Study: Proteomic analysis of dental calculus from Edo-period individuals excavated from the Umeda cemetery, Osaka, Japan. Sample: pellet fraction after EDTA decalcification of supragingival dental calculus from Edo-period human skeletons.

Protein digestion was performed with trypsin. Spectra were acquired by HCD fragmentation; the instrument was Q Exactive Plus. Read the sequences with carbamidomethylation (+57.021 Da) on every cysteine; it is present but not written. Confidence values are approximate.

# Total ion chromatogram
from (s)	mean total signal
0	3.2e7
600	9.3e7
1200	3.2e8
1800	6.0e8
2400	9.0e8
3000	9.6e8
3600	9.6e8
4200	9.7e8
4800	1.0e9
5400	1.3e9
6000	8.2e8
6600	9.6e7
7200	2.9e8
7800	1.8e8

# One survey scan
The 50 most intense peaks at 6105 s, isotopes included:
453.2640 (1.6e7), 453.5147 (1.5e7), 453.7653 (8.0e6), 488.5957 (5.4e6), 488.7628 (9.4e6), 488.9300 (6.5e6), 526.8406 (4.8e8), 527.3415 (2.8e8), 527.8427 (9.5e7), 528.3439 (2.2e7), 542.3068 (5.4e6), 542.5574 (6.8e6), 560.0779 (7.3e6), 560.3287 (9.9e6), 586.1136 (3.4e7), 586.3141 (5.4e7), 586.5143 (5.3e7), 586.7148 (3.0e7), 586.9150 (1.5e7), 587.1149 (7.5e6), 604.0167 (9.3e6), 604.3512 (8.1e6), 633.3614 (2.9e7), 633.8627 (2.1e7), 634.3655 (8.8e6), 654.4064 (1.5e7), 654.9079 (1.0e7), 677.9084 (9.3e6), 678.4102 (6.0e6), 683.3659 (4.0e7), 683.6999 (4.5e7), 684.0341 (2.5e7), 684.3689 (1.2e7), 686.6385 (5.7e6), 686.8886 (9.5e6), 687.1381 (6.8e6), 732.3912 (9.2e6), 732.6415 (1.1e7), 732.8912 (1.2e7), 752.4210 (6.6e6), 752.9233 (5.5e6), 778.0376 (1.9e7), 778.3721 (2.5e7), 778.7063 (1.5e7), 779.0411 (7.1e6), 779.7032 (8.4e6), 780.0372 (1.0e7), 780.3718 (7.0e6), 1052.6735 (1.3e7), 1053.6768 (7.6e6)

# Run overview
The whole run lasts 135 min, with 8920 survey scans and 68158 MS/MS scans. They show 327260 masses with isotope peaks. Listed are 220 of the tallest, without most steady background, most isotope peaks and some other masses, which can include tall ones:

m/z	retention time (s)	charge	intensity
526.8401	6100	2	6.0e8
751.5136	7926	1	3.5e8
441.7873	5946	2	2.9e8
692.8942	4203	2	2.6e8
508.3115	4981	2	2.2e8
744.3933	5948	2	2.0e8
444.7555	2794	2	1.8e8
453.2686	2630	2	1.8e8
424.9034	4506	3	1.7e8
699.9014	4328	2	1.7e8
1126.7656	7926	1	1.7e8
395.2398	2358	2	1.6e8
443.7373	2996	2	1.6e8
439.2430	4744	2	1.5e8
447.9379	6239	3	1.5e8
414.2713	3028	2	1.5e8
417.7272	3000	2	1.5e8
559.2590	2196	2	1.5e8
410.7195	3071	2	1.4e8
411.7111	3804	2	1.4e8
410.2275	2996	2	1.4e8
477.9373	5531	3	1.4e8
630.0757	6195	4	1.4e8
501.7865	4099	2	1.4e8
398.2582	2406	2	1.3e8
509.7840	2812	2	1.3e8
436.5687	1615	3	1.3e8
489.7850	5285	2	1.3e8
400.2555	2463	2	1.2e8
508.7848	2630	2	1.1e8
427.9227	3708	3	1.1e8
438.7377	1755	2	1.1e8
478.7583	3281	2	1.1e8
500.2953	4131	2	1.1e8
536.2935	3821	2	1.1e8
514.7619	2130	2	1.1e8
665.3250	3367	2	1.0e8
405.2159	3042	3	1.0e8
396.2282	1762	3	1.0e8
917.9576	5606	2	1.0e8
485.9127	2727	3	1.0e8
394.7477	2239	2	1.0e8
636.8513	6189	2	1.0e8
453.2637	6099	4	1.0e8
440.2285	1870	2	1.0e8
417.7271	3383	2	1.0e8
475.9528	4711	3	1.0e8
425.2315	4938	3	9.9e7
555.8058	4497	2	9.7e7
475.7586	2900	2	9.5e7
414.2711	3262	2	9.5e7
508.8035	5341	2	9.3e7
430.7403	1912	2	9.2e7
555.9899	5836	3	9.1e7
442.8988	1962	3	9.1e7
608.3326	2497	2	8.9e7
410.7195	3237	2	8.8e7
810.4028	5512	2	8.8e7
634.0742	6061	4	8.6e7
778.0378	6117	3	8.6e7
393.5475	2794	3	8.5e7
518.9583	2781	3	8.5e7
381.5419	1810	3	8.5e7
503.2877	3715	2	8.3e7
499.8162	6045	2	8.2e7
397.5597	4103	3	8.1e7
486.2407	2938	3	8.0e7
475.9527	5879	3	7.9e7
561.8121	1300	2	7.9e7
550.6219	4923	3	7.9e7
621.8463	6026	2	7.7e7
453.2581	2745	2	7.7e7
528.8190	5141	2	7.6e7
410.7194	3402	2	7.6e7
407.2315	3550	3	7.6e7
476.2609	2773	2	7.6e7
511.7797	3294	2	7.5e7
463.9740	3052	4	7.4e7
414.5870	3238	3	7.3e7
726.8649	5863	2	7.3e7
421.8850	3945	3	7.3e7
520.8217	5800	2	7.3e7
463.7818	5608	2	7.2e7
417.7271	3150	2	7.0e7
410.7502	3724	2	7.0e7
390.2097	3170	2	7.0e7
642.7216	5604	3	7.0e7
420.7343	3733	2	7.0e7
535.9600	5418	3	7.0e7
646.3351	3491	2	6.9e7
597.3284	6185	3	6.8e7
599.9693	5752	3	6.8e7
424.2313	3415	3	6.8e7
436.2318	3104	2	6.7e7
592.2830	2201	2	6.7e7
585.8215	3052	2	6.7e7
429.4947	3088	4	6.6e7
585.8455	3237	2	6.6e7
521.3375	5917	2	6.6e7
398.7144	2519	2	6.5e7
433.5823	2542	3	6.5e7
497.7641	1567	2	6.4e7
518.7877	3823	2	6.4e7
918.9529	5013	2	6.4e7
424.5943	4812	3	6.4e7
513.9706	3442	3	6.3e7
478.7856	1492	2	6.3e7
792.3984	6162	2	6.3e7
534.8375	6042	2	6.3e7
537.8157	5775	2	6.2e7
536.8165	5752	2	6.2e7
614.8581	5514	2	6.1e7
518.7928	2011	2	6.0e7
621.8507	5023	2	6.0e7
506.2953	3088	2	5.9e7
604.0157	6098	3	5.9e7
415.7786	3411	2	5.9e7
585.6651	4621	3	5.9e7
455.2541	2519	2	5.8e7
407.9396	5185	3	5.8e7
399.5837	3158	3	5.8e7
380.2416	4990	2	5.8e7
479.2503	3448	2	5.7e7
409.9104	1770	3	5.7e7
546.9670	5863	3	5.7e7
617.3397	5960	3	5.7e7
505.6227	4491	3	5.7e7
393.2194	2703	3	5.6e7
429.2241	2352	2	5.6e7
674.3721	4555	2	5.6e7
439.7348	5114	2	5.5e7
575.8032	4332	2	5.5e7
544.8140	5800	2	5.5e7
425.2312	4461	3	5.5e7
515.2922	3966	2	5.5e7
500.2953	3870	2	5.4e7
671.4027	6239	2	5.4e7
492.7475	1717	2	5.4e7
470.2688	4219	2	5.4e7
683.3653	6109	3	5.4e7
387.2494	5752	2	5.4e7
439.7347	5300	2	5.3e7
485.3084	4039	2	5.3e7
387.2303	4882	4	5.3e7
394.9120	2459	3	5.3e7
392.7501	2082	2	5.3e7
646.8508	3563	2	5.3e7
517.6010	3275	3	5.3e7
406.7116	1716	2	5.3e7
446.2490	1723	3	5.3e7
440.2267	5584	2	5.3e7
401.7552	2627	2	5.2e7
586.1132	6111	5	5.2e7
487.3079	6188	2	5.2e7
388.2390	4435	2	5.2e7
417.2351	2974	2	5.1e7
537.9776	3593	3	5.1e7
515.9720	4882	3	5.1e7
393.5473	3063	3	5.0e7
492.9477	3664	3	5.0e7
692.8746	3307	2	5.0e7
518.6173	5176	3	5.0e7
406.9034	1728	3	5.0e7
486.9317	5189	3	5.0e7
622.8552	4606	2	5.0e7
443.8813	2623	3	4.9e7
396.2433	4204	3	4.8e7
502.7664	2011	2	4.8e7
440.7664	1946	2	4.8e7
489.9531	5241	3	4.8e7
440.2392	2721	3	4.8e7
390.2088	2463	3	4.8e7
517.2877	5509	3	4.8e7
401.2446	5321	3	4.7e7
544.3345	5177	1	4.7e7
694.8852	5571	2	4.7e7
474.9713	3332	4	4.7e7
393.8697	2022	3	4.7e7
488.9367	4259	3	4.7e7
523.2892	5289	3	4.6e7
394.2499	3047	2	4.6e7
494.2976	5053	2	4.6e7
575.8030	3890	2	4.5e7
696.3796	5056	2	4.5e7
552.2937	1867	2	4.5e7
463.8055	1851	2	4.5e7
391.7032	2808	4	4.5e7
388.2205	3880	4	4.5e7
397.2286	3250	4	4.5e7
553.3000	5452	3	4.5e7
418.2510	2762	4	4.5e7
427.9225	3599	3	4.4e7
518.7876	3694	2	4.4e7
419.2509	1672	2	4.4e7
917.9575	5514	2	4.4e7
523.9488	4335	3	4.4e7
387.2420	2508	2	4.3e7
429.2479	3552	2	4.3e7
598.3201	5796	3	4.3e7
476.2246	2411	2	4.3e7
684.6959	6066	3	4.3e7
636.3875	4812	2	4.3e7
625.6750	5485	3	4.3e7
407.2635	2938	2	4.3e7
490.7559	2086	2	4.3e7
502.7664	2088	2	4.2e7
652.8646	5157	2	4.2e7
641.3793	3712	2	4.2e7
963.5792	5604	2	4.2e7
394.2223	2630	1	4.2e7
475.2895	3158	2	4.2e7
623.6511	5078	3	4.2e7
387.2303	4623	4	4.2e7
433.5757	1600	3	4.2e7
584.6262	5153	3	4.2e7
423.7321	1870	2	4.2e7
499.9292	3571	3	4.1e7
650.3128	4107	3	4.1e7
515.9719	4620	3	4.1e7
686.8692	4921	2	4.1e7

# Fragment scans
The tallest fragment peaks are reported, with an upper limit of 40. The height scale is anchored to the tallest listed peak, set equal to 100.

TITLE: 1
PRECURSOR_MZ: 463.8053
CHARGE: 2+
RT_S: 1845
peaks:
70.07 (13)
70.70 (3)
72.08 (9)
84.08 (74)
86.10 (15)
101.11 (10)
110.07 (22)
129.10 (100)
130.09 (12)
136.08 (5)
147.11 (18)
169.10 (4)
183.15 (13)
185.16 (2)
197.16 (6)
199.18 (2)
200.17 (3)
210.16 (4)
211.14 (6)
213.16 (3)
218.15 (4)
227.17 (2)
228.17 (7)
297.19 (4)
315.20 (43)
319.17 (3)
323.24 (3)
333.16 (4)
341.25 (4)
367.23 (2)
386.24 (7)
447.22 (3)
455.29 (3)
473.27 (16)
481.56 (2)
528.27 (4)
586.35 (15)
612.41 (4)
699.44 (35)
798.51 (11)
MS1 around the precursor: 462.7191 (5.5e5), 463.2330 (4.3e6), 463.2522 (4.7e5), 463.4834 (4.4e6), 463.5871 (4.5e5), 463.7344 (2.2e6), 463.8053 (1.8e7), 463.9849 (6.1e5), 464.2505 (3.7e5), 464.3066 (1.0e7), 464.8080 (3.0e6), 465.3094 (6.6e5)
Marked peaks: 147.11 = y1 +K, 218.15 = y2 +A, 315.20 = y3 +P, 386.24 = y4 +A, 473.27 = y5 +S, 586.35 = y6 +I, 699.44 = y7 +L, 798.51 = y8 +V, 228.17 = b2 +KV, 341.25 = b3 +L, 612.41 = b6 +ISA, 129.10 = y1-H2O, 130.09 = y1-NH3, 297.19 = y3-H2O, 210.16 = b2-H2O, 211.14 = b2-NH3, 323.24 = b3-H2O, 101.11 = a1, 200.17 = a2, 455.29 = p-NH3++, 169.10 = internal AP, 185.16 = internal VL-CO, 199.18 = internal LI-CO, 213.16 = internal VL, 227.17 = internal LI, 70.07 = Imm-P, 72.08 = Imm-V, 84.08 = Imm-K-NH3, 86.10 = Imm-L/I
Best match: KVLISAPAK - 0.50; or KVIISAPAK - 0.50

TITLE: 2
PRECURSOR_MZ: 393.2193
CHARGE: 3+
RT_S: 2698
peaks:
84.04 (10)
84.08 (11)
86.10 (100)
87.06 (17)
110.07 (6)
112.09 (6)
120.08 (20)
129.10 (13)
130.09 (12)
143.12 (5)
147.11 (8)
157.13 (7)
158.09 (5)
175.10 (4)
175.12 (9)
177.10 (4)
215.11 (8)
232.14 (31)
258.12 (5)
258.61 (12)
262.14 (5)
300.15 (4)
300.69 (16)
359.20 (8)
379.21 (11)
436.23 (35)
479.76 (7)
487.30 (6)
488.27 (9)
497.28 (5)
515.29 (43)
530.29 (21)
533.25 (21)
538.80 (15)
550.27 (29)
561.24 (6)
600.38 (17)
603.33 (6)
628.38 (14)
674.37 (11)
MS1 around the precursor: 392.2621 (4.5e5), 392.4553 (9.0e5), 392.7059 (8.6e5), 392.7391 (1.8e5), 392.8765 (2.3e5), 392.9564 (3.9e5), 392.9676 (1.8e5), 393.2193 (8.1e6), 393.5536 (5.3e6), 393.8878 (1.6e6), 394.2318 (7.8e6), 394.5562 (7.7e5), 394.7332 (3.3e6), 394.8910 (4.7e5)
Marked peaks: 175.12 = y1 +R, 232.14 = y2 +G, 379.21 = y3 +F, 436.23 = y4 +G, 550.27 = y5 +N, 488.27 = y9++, 538.80 = y10++ +T, 359.20 = b3 +TTR, 515.29 = b5 +VG, 628.38 = b6 +I, 158.09 = y1-NH3, 215.11 = y2-NH3, 533.25 = y5-NH3, 479.76 = y9-NH3++, 530.29 = y10-NH3++, 497.28 = b5-H2O, 487.30 = a5, 600.38 = a6, 86.10 = Imm-L/I, 87.06 = Imm-N, 112.09 = Imm-R-NH3, 120.08 = Imm-F
Best match: TTRVGINGFGR - 0.99

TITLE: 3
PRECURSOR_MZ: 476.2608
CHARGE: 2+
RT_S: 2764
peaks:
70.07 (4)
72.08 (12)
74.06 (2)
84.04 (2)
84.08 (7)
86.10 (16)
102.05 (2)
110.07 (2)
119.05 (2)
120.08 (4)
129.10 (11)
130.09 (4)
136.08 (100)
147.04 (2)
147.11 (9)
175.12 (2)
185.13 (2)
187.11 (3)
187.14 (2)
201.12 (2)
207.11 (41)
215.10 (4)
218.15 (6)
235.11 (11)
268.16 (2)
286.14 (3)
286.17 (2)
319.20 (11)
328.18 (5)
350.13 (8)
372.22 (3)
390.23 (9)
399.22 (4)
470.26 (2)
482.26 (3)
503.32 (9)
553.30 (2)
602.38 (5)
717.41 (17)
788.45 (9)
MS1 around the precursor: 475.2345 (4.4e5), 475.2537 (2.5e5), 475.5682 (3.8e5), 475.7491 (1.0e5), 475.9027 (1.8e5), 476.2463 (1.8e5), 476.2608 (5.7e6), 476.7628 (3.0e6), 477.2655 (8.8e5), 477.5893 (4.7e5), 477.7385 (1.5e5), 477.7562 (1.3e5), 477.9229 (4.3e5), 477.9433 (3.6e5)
Marked peaks: 147.11 = y1 +K, 218.15 = y2 +A, 319.20 = y3 +T, 390.23 = y4 +A, 503.32 = y5 +L, 602.38 = y6 +V, 717.41 = y7 +D, 788.45 = y8 +A, 235.11 = b2 +YA, 350.13 = b3 +D, 129.10 = y1-H2O, 130.09 = y1-NH3, 201.12 = y2-NH3, 372.22 = y4-H2O, 187.11 = y4-NH3++, 207.11 = a2, 185.13 = internal LA, 215.10 = internal DV, 268.16 = internal LAT-H2O, 286.14 = internal ADV, 286.17 = internal LAT, 328.18 = internal DVL, 399.22 = internal ADVL, 72.08 = Imm-V, 74.06 = Imm-T, 84.08 = Imm-K-NH3, 86.10 = Imm-L/I, 136.08 = Imm-Y
Best match: YADVLATAK - 0.99

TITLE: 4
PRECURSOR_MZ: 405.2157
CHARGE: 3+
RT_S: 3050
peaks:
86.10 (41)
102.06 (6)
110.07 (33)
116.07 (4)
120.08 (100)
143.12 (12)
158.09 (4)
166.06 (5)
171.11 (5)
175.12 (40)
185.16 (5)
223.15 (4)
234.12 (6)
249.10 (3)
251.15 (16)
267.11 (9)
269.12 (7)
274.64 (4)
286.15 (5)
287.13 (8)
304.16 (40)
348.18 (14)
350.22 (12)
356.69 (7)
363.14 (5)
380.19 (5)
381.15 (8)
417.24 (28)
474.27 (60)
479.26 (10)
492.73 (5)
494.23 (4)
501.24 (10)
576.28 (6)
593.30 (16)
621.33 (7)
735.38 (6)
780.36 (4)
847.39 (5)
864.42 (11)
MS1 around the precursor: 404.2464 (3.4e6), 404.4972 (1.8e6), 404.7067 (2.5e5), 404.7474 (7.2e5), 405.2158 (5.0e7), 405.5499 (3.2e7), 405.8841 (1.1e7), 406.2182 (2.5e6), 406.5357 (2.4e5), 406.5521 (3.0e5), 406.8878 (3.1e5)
Marked peaks: 175.12 = y1 +R, 304.16 = y2 +E, 417.24 = y3 +I, 474.27 = y4 +G, 621.33 = y5 +F, 735.38 = y6 +N, 864.42 = y7 +E, 501.24 = y8++ +H, 350.22 = b3 +VLH, 479.26 = b4 +E, 593.30 = b5 +N, 158.09 = y1-NH3, 286.15 = y2-H2O, 287.13 = y2-NH3, 847.39 = y7-NH3, 492.73 = y8-NH3++, 576.28 = b5-NH3, 780.36 = b7-NH3, 185.16 = a2, 143.12 = internal GI-CO, 171.11 = internal GI, 223.15 = internal LH-CO, 249.10 = internal HE-H2O, 251.15 = internal LH, 267.11 = internal HE, 363.14 = internal HEN-H2O, 380.19 = internal LHE, 381.15 = internal HEN, 494.23 = internal LHEN, 86.10 = Imm-L/I, 102.06 = Imm-E, 110.07 = Imm-H, 120.08 = Imm-F
Best match: VLHENFGIER - 0.99

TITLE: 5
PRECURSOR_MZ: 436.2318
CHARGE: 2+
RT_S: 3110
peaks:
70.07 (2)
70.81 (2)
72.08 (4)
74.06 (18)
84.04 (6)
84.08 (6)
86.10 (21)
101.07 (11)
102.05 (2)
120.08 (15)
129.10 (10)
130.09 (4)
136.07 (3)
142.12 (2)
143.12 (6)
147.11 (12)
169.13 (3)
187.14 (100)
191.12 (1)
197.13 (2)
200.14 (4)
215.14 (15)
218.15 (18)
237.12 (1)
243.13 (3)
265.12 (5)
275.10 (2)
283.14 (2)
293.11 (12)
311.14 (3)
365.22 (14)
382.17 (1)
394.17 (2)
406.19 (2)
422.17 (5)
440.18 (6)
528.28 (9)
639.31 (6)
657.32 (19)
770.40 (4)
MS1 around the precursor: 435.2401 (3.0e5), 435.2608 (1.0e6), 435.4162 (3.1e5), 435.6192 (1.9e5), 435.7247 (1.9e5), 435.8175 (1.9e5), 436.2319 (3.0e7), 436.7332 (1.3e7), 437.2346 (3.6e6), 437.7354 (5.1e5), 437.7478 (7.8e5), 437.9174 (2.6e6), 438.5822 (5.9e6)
Marked peaks: 147.11 = y1 +K, 218.15 = y2 +A, 365.22 = y3 +F, 528.28 = y4 +Y, 657.32 = y5 +E, 770.40 = y6 +L, 215.14 = b2 +TL, 129.10 = y1-H2O, 130.09 = y1-NH3, 200.14 = y2-H2O, 639.31 = y5-H2O, 197.13 = b2-H2O, 74.06 = a1, 187.14 = a2, 243.13 = internal LE, 265.12 = internal EY-CO, 275.10 = internal EY-H2O, 283.14 = internal YF-CO, 293.11 = internal EY, 311.14 = internal YF, 382.17 = internal YFA, 406.19 = internal LEY, 422.17 = internal EYF-H2O, 440.18 = internal EYF, 84.04 = Imm-E-H2O, 84.08 = Imm-K-NH3, 86.10 = Imm-L/I, 102.05 = Imm-E, 120.08 = Imm-F, 136.07 = Imm-Y
Best match: TLEYFAK - 0.99

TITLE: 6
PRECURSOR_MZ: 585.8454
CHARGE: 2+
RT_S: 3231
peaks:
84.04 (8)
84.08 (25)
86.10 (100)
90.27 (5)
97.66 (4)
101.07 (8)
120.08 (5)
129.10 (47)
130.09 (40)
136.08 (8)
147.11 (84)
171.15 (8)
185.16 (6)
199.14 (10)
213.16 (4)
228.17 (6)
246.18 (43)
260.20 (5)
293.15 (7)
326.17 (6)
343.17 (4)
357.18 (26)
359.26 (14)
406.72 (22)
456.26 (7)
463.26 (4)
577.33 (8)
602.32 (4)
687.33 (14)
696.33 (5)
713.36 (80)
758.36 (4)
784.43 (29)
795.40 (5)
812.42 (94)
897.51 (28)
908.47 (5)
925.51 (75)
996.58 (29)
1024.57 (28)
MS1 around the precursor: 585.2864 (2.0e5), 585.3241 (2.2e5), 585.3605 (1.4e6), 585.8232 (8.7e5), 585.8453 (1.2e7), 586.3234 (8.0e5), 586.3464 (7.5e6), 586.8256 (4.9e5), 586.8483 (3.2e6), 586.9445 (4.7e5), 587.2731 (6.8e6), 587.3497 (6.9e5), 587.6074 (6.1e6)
Marked peaks: 147.11 = y1 +K, 246.18 = y2 +V, 359.26 = y3 +L, 343.17 = b3 +RGE, 456.26 = b4 +L, 293.15 = b5++ +E, 713.36 = b6 +Q, 357.18 = b6++, 812.42 = b7 +V, 406.72 = b7++, 925.51 = b8 +L, 463.26 = b8++, 1024.57 = b9 +V, 129.10 = y1-H2O, 130.09 = y1-NH3, 228.17 = y2-H2O, 696.33 = b6-NH3, 795.40 = b7-NH3, 784.43 = a7, 897.51 = a8, 996.58 = a9, 577.33 = p-NH3++, 185.16 = internal VL-CO, 213.16 = internal VL, 84.04 = Imm-E-H2O, 84.08 = Imm-K-NH3, 86.10 = Imm-L/I, 101.07 = Imm-Q
Best match: RGELEQVLVK - 0.99

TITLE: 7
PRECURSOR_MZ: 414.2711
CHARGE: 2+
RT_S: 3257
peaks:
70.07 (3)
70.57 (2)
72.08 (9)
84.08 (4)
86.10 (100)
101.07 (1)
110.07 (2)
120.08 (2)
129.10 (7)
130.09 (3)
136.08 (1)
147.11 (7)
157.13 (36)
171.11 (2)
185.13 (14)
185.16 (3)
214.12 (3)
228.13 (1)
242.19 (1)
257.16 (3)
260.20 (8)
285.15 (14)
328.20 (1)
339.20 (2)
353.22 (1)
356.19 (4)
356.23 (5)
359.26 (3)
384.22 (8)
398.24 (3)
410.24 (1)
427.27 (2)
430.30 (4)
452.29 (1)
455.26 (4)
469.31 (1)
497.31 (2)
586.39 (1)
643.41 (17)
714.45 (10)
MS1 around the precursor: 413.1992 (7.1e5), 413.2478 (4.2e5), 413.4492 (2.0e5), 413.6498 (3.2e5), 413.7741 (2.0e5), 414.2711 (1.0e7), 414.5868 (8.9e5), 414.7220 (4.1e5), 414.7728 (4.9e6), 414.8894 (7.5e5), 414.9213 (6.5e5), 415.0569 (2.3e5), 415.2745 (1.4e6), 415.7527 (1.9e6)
Marked peaks: 147.11 = y1 +K, 260.20 = y2 +L, 359.26 = y3 +V, 430.30 = y4 +A, 586.39 = y6 +GV, 643.41 = y7 +G, 714.45 = y8 +A, 185.13 = b2 +LA, 398.24 = b5 +GGV, 129.10 = y1-H2O, 130.09 = y1-NH3, 242.19 = y2-H2O, 157.13 = a2, 171.11 = internal VA, 214.12 = internal GGV, 228.13 = internal GVA, 285.15 = internal AGGV, 72.08 = Imm-V, 84.08 = Imm-K-NH3, 86.10 = Imm-L/I
Best match: LAGGVAVLK - 0.50; or LAGGVAVIK - 0.50

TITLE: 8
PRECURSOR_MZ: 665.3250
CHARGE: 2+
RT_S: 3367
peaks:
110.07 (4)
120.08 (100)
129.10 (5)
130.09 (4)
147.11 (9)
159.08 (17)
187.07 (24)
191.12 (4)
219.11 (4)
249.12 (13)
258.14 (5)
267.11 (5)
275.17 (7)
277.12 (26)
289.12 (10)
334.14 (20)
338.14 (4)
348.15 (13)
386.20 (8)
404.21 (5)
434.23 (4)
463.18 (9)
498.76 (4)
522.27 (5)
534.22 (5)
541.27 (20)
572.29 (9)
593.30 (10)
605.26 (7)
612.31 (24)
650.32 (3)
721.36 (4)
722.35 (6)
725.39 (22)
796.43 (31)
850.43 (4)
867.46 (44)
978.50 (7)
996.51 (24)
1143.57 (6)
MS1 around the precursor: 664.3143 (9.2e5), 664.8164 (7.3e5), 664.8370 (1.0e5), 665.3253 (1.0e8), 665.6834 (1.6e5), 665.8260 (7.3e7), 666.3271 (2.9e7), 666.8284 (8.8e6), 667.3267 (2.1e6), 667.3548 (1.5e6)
Marked peaks: 147.11 = y1 +K, 275.17 = y2 +Q, 404.21 = y3 +E, 541.27 = y4 +H, 612.31 = y5 +A, 725.39 = y6 +L, 796.43 = y7 +A, 867.46 = y8 +A, 434.23 = y8++, 996.51 = y9 +E, 498.76 = y9++, 1143.57 = y10 +F, 572.29 = y10++, 187.07 = b2 +DA, 334.14 = b3 +F, 463.18 = b4 +E, 534.22 = b5 +A, 605.26 = b6 +A, 129.10 = y1-H2O, 130.09 = y1-NH3, 258.14 = y2-NH3, 386.20 = y3-H2O, 978.50 = y9-H2O, 159.08 = a2, 191.12 = internal AF-CO, 219.11 = internal AF, 249.12 = internal FE-CO, 267.11 = internal HE, 277.12 = internal FE, 338.14 = internal AHE, 348.15 = internal AFE, 110.07 = Imm-H, 120.08 = Imm-F
Best match: DAFEAALAHEQK - 0.99

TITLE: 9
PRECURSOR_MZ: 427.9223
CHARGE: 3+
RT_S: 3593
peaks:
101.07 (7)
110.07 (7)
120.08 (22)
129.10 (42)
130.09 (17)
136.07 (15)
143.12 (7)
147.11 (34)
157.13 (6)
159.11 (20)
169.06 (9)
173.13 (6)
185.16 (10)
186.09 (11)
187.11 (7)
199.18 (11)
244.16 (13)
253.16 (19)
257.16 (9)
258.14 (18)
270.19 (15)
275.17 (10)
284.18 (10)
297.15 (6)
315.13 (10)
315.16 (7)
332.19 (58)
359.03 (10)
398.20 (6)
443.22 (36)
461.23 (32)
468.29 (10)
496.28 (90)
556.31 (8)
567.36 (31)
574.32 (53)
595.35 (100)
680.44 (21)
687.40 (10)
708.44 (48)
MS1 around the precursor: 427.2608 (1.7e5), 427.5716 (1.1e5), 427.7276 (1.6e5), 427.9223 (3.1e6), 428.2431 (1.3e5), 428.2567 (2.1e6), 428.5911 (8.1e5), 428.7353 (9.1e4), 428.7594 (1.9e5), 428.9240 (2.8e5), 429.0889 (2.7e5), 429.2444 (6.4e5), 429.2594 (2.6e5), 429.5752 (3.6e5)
Marked peaks: 147.11 = y1 +K, 275.17 = y2 +Q, 332.19 = y3 +G, 461.23 = y4 +E, 574.32 = y5 +L, 687.40 = y6 +L, 270.19 = b2 +LR, 496.28 = b4 +PE, 595.35 = b5 +V, 708.44 = b6 +L, 129.10 = y1-H2O, 130.09 = y1-NH3, 257.16 = y2-H2O, 258.14 = y2-NH3, 315.16 = y3-NH3, 443.22 = y4-H2O, 556.31 = y5-H2O, 253.16 = b2-NH3, 468.29 = a4, 567.36 = a5, 680.44 = a6, 186.09 = internal GQ, 315.13 = internal EGQ, 101.07 = Imm-Q
Best match: LRPEVLLEGQK - 0.99

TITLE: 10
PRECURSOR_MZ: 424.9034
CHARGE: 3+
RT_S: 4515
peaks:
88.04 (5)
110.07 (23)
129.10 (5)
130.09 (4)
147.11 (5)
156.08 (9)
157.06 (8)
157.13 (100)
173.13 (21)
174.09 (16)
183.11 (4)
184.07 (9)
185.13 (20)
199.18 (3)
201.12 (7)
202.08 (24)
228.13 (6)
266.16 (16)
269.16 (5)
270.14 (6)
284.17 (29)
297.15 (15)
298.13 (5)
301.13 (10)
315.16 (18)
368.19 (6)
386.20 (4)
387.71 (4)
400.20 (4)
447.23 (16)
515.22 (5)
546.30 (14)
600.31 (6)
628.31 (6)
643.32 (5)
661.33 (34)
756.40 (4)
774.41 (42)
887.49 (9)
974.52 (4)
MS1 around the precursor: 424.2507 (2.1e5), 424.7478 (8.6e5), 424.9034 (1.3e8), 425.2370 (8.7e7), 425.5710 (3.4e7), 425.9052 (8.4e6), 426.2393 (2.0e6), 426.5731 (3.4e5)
Marked peaks: 147.11 = y1 +K, 284.17 = y2 +H, 447.23 = y3 +Y, 546.30 = y4 +V, 661.33 = y5 +D, 774.41 = y6 +I, 387.71 = y6++, 887.49 = y7 +I, 974.52 = y8 +S, 185.13 = b2 +AL, 386.20 = b4 +NS, 129.10 = y1-H2O, 130.09 = y1-NH3, 266.16 = y2-H2O, 643.32 = y5-H2O, 756.40 = y6-H2O, 368.19 = b4-H2O, 157.13 = a2, 173.13 = internal SI-CO, 174.09 = internal NS-CO, 183.11 = internal SI-H2O, 184.07 = internal NS-H2O, 201.12 = internal SI, 202.08 = internal NS, 228.13 = internal LN, 297.15 = internal LNS-H2O, 301.13 = internal YH, 315.16 = internal LNS, 400.20 = internal VYH, 515.22 = internal DVYH, 88.04 = Imm-D, 110.07 = Imm-H
Best match: ALNSIIDVYHK - 0.99

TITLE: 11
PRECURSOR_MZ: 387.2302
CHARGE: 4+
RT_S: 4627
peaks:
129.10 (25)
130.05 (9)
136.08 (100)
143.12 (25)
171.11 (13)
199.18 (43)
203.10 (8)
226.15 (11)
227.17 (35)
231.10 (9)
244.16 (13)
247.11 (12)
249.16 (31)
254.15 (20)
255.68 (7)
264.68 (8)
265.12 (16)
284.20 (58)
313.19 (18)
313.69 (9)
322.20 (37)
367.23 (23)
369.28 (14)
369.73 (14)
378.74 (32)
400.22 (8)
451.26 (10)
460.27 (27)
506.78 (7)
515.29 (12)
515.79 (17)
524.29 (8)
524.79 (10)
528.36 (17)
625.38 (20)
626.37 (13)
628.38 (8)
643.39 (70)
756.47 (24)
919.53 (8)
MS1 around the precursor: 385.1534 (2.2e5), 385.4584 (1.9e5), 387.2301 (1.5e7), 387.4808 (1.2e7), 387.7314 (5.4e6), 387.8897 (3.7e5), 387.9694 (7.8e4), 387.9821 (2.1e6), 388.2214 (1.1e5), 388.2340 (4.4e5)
Marked peaks: 244.16 = y2 +PK, 528.36 = y4 +RK, 264.68 = y4++, 643.39 = y5 +D, 322.20 = y5++, 756.47 = y6 +L, 378.74 = y6++, 919.53 = y7 +Y, 460.27 = y7++, 524.79 = y8++ +E, 227.17 = b2 +IL, 284.20 = b3 +G, 129.10 = y1-H2O, 226.15 = y2-H2O, 625.38 = y5-H2O, 313.19 = y5-H2O++, 369.73 = y6-H2O++, 451.26 = y7-H2O++, 515.79 = y8-H2O++, 199.18 = a2, 143.12 = internal LG-CO, 171.11 = internal LG, 203.10 = internal TE-CO, 231.10 = internal TE, 136.08 = Imm-Y
Best match: ILGLTEYLDRKPK - 0.99

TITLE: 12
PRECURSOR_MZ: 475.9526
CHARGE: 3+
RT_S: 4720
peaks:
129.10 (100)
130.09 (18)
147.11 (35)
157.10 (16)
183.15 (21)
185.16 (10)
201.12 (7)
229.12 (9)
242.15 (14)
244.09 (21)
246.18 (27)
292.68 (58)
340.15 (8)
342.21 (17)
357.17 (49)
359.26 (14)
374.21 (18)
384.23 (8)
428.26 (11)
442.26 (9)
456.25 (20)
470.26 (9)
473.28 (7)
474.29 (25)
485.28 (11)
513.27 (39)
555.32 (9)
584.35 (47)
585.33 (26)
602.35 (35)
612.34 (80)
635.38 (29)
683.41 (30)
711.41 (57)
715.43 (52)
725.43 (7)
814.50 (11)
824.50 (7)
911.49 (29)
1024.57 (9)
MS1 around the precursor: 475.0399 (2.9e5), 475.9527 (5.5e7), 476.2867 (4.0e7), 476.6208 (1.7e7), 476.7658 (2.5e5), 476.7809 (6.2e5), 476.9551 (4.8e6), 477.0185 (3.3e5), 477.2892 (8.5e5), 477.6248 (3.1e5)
Marked peaks: 147.11 = y1 +K, 246.18 = y2 +V, 359.26 = y3 +I, 474.29 = y4 +D, 602.35 = y5 +Q, 715.43 = y6 +L, 814.50 = y7 +V, 635.38 = y11++, 157.10 = b2 +GV, 384.23 = b4 +AR, 513.27 = b5 +E, 612.34 = b6 +V, 711.41 = b7 +V, 824.50 = b8 +L, 130.09 = y1-NH3, 585.33 = y5-NH3, 129.10 = a2, 485.28 = a5, 584.35 = a6, 683.41 = a7, 201.12 = internal EV-CO, 229.12 = internal EV, 242.15 = internal LQ, 244.09 = internal QD, 357.17 = internal LQD, 456.25 = internal VLQD, 470.26 = internal LQDI
Best match: GVAREVVLQDIVK - 0.99

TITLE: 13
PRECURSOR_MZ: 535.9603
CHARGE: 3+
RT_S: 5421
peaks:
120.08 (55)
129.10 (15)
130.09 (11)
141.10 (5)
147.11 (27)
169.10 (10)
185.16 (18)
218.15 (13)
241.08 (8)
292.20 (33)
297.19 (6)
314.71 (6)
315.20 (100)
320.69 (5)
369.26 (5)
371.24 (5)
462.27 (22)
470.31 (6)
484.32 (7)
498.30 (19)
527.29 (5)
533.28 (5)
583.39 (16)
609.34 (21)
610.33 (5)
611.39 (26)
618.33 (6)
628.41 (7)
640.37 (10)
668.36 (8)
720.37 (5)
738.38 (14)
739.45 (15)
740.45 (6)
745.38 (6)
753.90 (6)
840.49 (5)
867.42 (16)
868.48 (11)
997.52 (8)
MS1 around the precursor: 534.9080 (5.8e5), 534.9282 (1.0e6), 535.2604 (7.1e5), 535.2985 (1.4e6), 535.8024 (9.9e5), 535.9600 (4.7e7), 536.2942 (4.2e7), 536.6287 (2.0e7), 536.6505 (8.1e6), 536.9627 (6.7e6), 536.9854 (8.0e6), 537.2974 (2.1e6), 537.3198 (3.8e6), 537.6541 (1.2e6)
Marked peaks: 147.11 = y1 +K, 218.15 = y2 +A, 315.20 = y3 +P, 462.27 = y4 +F, 609.34 = y5 +F, 738.38 = y6 +E, 867.42 = y7 +E, 753.90 = y12++, 369.26 = b3 +VLR, 498.30 = b4 +E, 611.39 = b5 +I, 868.48 = b7 +QE, 997.52 = b8 +E, 129.10 = y1-H2O, 130.09 = y1-NH3, 720.37 = y6-H2O, 745.38 = y12-NH3++, 297.19 = b5-H2O++, 185.16 = a2, 470.31 = a4, 583.39 = a5, 840.49 = a7, 141.10 = internal PA-CO, 169.10 = internal PA, 527.29 = internal REIQ, 120.08 = Imm-F
Best match: VLREIQEEFFPAK - 0.99

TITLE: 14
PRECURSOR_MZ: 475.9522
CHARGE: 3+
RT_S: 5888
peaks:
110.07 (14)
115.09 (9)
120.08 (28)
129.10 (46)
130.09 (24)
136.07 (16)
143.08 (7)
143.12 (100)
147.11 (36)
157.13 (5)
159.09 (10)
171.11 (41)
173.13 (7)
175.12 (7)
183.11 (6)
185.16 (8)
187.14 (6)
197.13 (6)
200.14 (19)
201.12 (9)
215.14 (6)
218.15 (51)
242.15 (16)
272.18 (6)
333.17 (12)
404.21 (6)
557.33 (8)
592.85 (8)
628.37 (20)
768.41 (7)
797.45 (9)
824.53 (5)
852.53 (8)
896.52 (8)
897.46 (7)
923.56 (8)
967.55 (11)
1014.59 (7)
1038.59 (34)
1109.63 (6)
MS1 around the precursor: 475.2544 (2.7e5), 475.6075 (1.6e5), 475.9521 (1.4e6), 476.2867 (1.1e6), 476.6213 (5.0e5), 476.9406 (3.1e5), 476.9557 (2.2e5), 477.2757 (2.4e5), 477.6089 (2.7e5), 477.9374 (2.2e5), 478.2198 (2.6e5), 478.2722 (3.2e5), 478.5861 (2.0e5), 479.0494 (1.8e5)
Marked peaks: 147.11 = y1 +K, 218.15 = y2 +A, 333.17 = y3 +D, 404.21 = y4 +A, 1014.59 = y9, 557.33 = y10++ +V, 592.85 = y11++ +A, 628.37 = y12++ +A, 171.11 = b2 +AV, 242.15 = b3 +A, 129.10 = y1-H2O, 130.09 = y1-NH3, 200.14 = y2-H2O, 201.12 = y2-NH3, 143.12 = a2, 115.09 = internal AA-CO, 143.08 = internal AA
Best match: AVAAVVERLLADAK - 0.99

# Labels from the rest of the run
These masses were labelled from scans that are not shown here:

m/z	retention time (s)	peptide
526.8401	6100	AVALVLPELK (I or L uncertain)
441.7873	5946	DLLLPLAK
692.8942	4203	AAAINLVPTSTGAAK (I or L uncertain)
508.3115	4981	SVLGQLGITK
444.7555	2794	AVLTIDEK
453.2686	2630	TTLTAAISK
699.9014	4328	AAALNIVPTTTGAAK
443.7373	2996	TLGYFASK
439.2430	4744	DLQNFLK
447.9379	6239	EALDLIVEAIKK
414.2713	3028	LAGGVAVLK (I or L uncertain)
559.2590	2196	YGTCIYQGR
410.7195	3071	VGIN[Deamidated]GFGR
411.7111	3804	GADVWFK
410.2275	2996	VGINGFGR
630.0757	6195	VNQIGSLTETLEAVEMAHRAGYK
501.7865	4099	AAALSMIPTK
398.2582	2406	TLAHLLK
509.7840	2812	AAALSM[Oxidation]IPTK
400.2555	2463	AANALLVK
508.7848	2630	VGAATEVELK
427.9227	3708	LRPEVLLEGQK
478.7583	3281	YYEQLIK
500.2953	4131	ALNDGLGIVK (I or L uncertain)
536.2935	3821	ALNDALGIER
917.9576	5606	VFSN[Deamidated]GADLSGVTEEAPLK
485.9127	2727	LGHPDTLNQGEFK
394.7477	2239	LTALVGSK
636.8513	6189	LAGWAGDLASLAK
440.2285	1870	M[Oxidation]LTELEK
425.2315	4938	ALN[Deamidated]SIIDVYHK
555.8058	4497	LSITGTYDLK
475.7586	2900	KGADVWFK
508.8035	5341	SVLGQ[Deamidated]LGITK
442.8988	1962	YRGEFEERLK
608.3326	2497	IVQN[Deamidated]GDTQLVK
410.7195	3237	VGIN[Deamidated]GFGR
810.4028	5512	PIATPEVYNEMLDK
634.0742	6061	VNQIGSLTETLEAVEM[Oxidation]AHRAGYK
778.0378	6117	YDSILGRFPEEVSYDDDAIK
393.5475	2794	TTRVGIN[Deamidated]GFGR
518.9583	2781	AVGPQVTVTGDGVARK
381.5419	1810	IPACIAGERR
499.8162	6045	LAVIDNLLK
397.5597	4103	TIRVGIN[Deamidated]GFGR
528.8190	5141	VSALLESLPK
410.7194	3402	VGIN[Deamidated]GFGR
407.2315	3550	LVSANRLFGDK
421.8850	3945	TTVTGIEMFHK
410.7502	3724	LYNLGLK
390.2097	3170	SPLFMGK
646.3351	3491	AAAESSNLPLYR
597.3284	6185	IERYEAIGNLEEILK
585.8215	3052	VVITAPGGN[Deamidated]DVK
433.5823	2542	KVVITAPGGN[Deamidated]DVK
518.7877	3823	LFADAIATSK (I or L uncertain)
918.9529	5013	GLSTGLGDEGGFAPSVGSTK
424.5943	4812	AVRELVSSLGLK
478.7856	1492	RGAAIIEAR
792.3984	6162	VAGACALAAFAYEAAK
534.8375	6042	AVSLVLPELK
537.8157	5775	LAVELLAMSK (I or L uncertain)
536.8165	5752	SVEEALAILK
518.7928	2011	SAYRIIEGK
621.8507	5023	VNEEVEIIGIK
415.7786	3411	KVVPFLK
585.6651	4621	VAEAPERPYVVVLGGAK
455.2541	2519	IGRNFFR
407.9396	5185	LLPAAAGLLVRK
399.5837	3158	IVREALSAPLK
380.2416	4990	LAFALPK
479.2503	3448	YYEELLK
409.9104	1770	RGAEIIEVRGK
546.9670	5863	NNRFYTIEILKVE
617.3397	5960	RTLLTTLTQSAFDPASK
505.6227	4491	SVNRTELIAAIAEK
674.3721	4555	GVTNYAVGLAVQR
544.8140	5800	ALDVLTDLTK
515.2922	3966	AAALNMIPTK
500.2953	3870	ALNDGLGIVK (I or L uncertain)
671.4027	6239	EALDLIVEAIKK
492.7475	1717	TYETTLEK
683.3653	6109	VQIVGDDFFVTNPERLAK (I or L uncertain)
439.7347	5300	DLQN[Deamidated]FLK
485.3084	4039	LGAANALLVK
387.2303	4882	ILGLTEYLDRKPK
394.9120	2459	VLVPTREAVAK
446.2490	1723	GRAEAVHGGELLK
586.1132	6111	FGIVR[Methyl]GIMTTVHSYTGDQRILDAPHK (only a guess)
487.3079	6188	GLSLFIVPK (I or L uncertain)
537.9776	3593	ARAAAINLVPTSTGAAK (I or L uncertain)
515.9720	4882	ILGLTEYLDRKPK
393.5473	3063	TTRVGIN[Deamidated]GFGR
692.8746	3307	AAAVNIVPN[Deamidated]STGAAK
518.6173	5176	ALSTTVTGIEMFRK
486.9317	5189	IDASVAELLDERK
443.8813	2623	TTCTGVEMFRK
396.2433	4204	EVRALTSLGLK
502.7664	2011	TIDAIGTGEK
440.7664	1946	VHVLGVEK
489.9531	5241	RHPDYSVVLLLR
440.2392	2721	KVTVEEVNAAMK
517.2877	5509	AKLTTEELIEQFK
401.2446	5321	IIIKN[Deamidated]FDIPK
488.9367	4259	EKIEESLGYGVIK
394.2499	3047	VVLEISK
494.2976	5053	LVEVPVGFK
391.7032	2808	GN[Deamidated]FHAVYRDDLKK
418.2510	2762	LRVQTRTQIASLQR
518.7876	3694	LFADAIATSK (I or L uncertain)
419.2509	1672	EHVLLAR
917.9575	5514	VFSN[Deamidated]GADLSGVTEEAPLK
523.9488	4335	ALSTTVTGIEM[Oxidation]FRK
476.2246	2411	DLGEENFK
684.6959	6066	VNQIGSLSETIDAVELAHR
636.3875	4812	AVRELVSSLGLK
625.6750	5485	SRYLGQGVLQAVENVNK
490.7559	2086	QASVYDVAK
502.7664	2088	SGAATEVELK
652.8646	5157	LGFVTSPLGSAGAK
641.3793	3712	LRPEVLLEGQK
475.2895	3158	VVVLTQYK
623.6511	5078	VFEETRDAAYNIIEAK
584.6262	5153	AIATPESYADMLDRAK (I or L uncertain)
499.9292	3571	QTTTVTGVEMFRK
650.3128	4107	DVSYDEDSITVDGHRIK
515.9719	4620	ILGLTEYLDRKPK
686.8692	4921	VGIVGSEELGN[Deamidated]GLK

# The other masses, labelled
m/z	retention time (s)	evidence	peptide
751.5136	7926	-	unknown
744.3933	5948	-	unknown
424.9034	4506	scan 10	ALNSIIDVYHK
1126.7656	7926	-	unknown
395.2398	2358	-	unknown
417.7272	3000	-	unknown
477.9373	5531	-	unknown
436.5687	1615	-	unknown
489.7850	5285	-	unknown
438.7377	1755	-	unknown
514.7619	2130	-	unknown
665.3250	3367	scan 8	DAFEAALAHEQK
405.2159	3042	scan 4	VLHENFGIER
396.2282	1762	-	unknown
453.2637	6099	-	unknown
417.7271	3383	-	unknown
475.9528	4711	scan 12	GVAREVVLQDIVK
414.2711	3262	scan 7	LAGGVAVLK (I or L uncertain)
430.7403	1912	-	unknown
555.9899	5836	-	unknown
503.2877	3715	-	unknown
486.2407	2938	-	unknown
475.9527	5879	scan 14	AVAAVVERLLADAK
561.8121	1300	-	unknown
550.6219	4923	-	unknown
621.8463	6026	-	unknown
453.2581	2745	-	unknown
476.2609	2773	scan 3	YADVLATAK
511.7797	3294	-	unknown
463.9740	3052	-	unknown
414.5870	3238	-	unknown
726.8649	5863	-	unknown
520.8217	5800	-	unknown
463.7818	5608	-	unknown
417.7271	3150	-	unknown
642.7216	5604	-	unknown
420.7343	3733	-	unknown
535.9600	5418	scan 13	VLREIQEEFFPAK
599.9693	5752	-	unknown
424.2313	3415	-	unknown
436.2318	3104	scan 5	TLEYFAK
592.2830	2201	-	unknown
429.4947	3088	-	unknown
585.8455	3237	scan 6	RGELEQVLVK
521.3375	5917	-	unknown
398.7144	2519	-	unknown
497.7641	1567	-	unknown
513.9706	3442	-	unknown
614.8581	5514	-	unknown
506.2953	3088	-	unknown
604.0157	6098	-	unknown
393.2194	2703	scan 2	TTRVGINGFGR
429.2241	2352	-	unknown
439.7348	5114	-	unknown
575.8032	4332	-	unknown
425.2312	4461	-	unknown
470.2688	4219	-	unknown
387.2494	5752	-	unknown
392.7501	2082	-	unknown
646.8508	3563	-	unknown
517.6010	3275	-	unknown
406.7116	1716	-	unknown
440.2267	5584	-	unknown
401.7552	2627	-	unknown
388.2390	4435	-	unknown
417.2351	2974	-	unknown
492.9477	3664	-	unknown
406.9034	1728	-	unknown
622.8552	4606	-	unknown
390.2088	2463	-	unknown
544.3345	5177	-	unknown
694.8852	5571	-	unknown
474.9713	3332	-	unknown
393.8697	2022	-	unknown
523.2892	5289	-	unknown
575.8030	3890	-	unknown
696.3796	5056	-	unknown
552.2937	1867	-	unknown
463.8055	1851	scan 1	KVLISAPAK (I or L uncertain)
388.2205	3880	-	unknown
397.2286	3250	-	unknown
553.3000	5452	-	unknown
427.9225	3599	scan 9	LRPEVLLEGQK
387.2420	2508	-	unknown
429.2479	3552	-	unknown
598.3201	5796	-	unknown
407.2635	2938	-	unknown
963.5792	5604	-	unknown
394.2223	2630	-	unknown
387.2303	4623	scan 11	ILGLTEYLDRKPK
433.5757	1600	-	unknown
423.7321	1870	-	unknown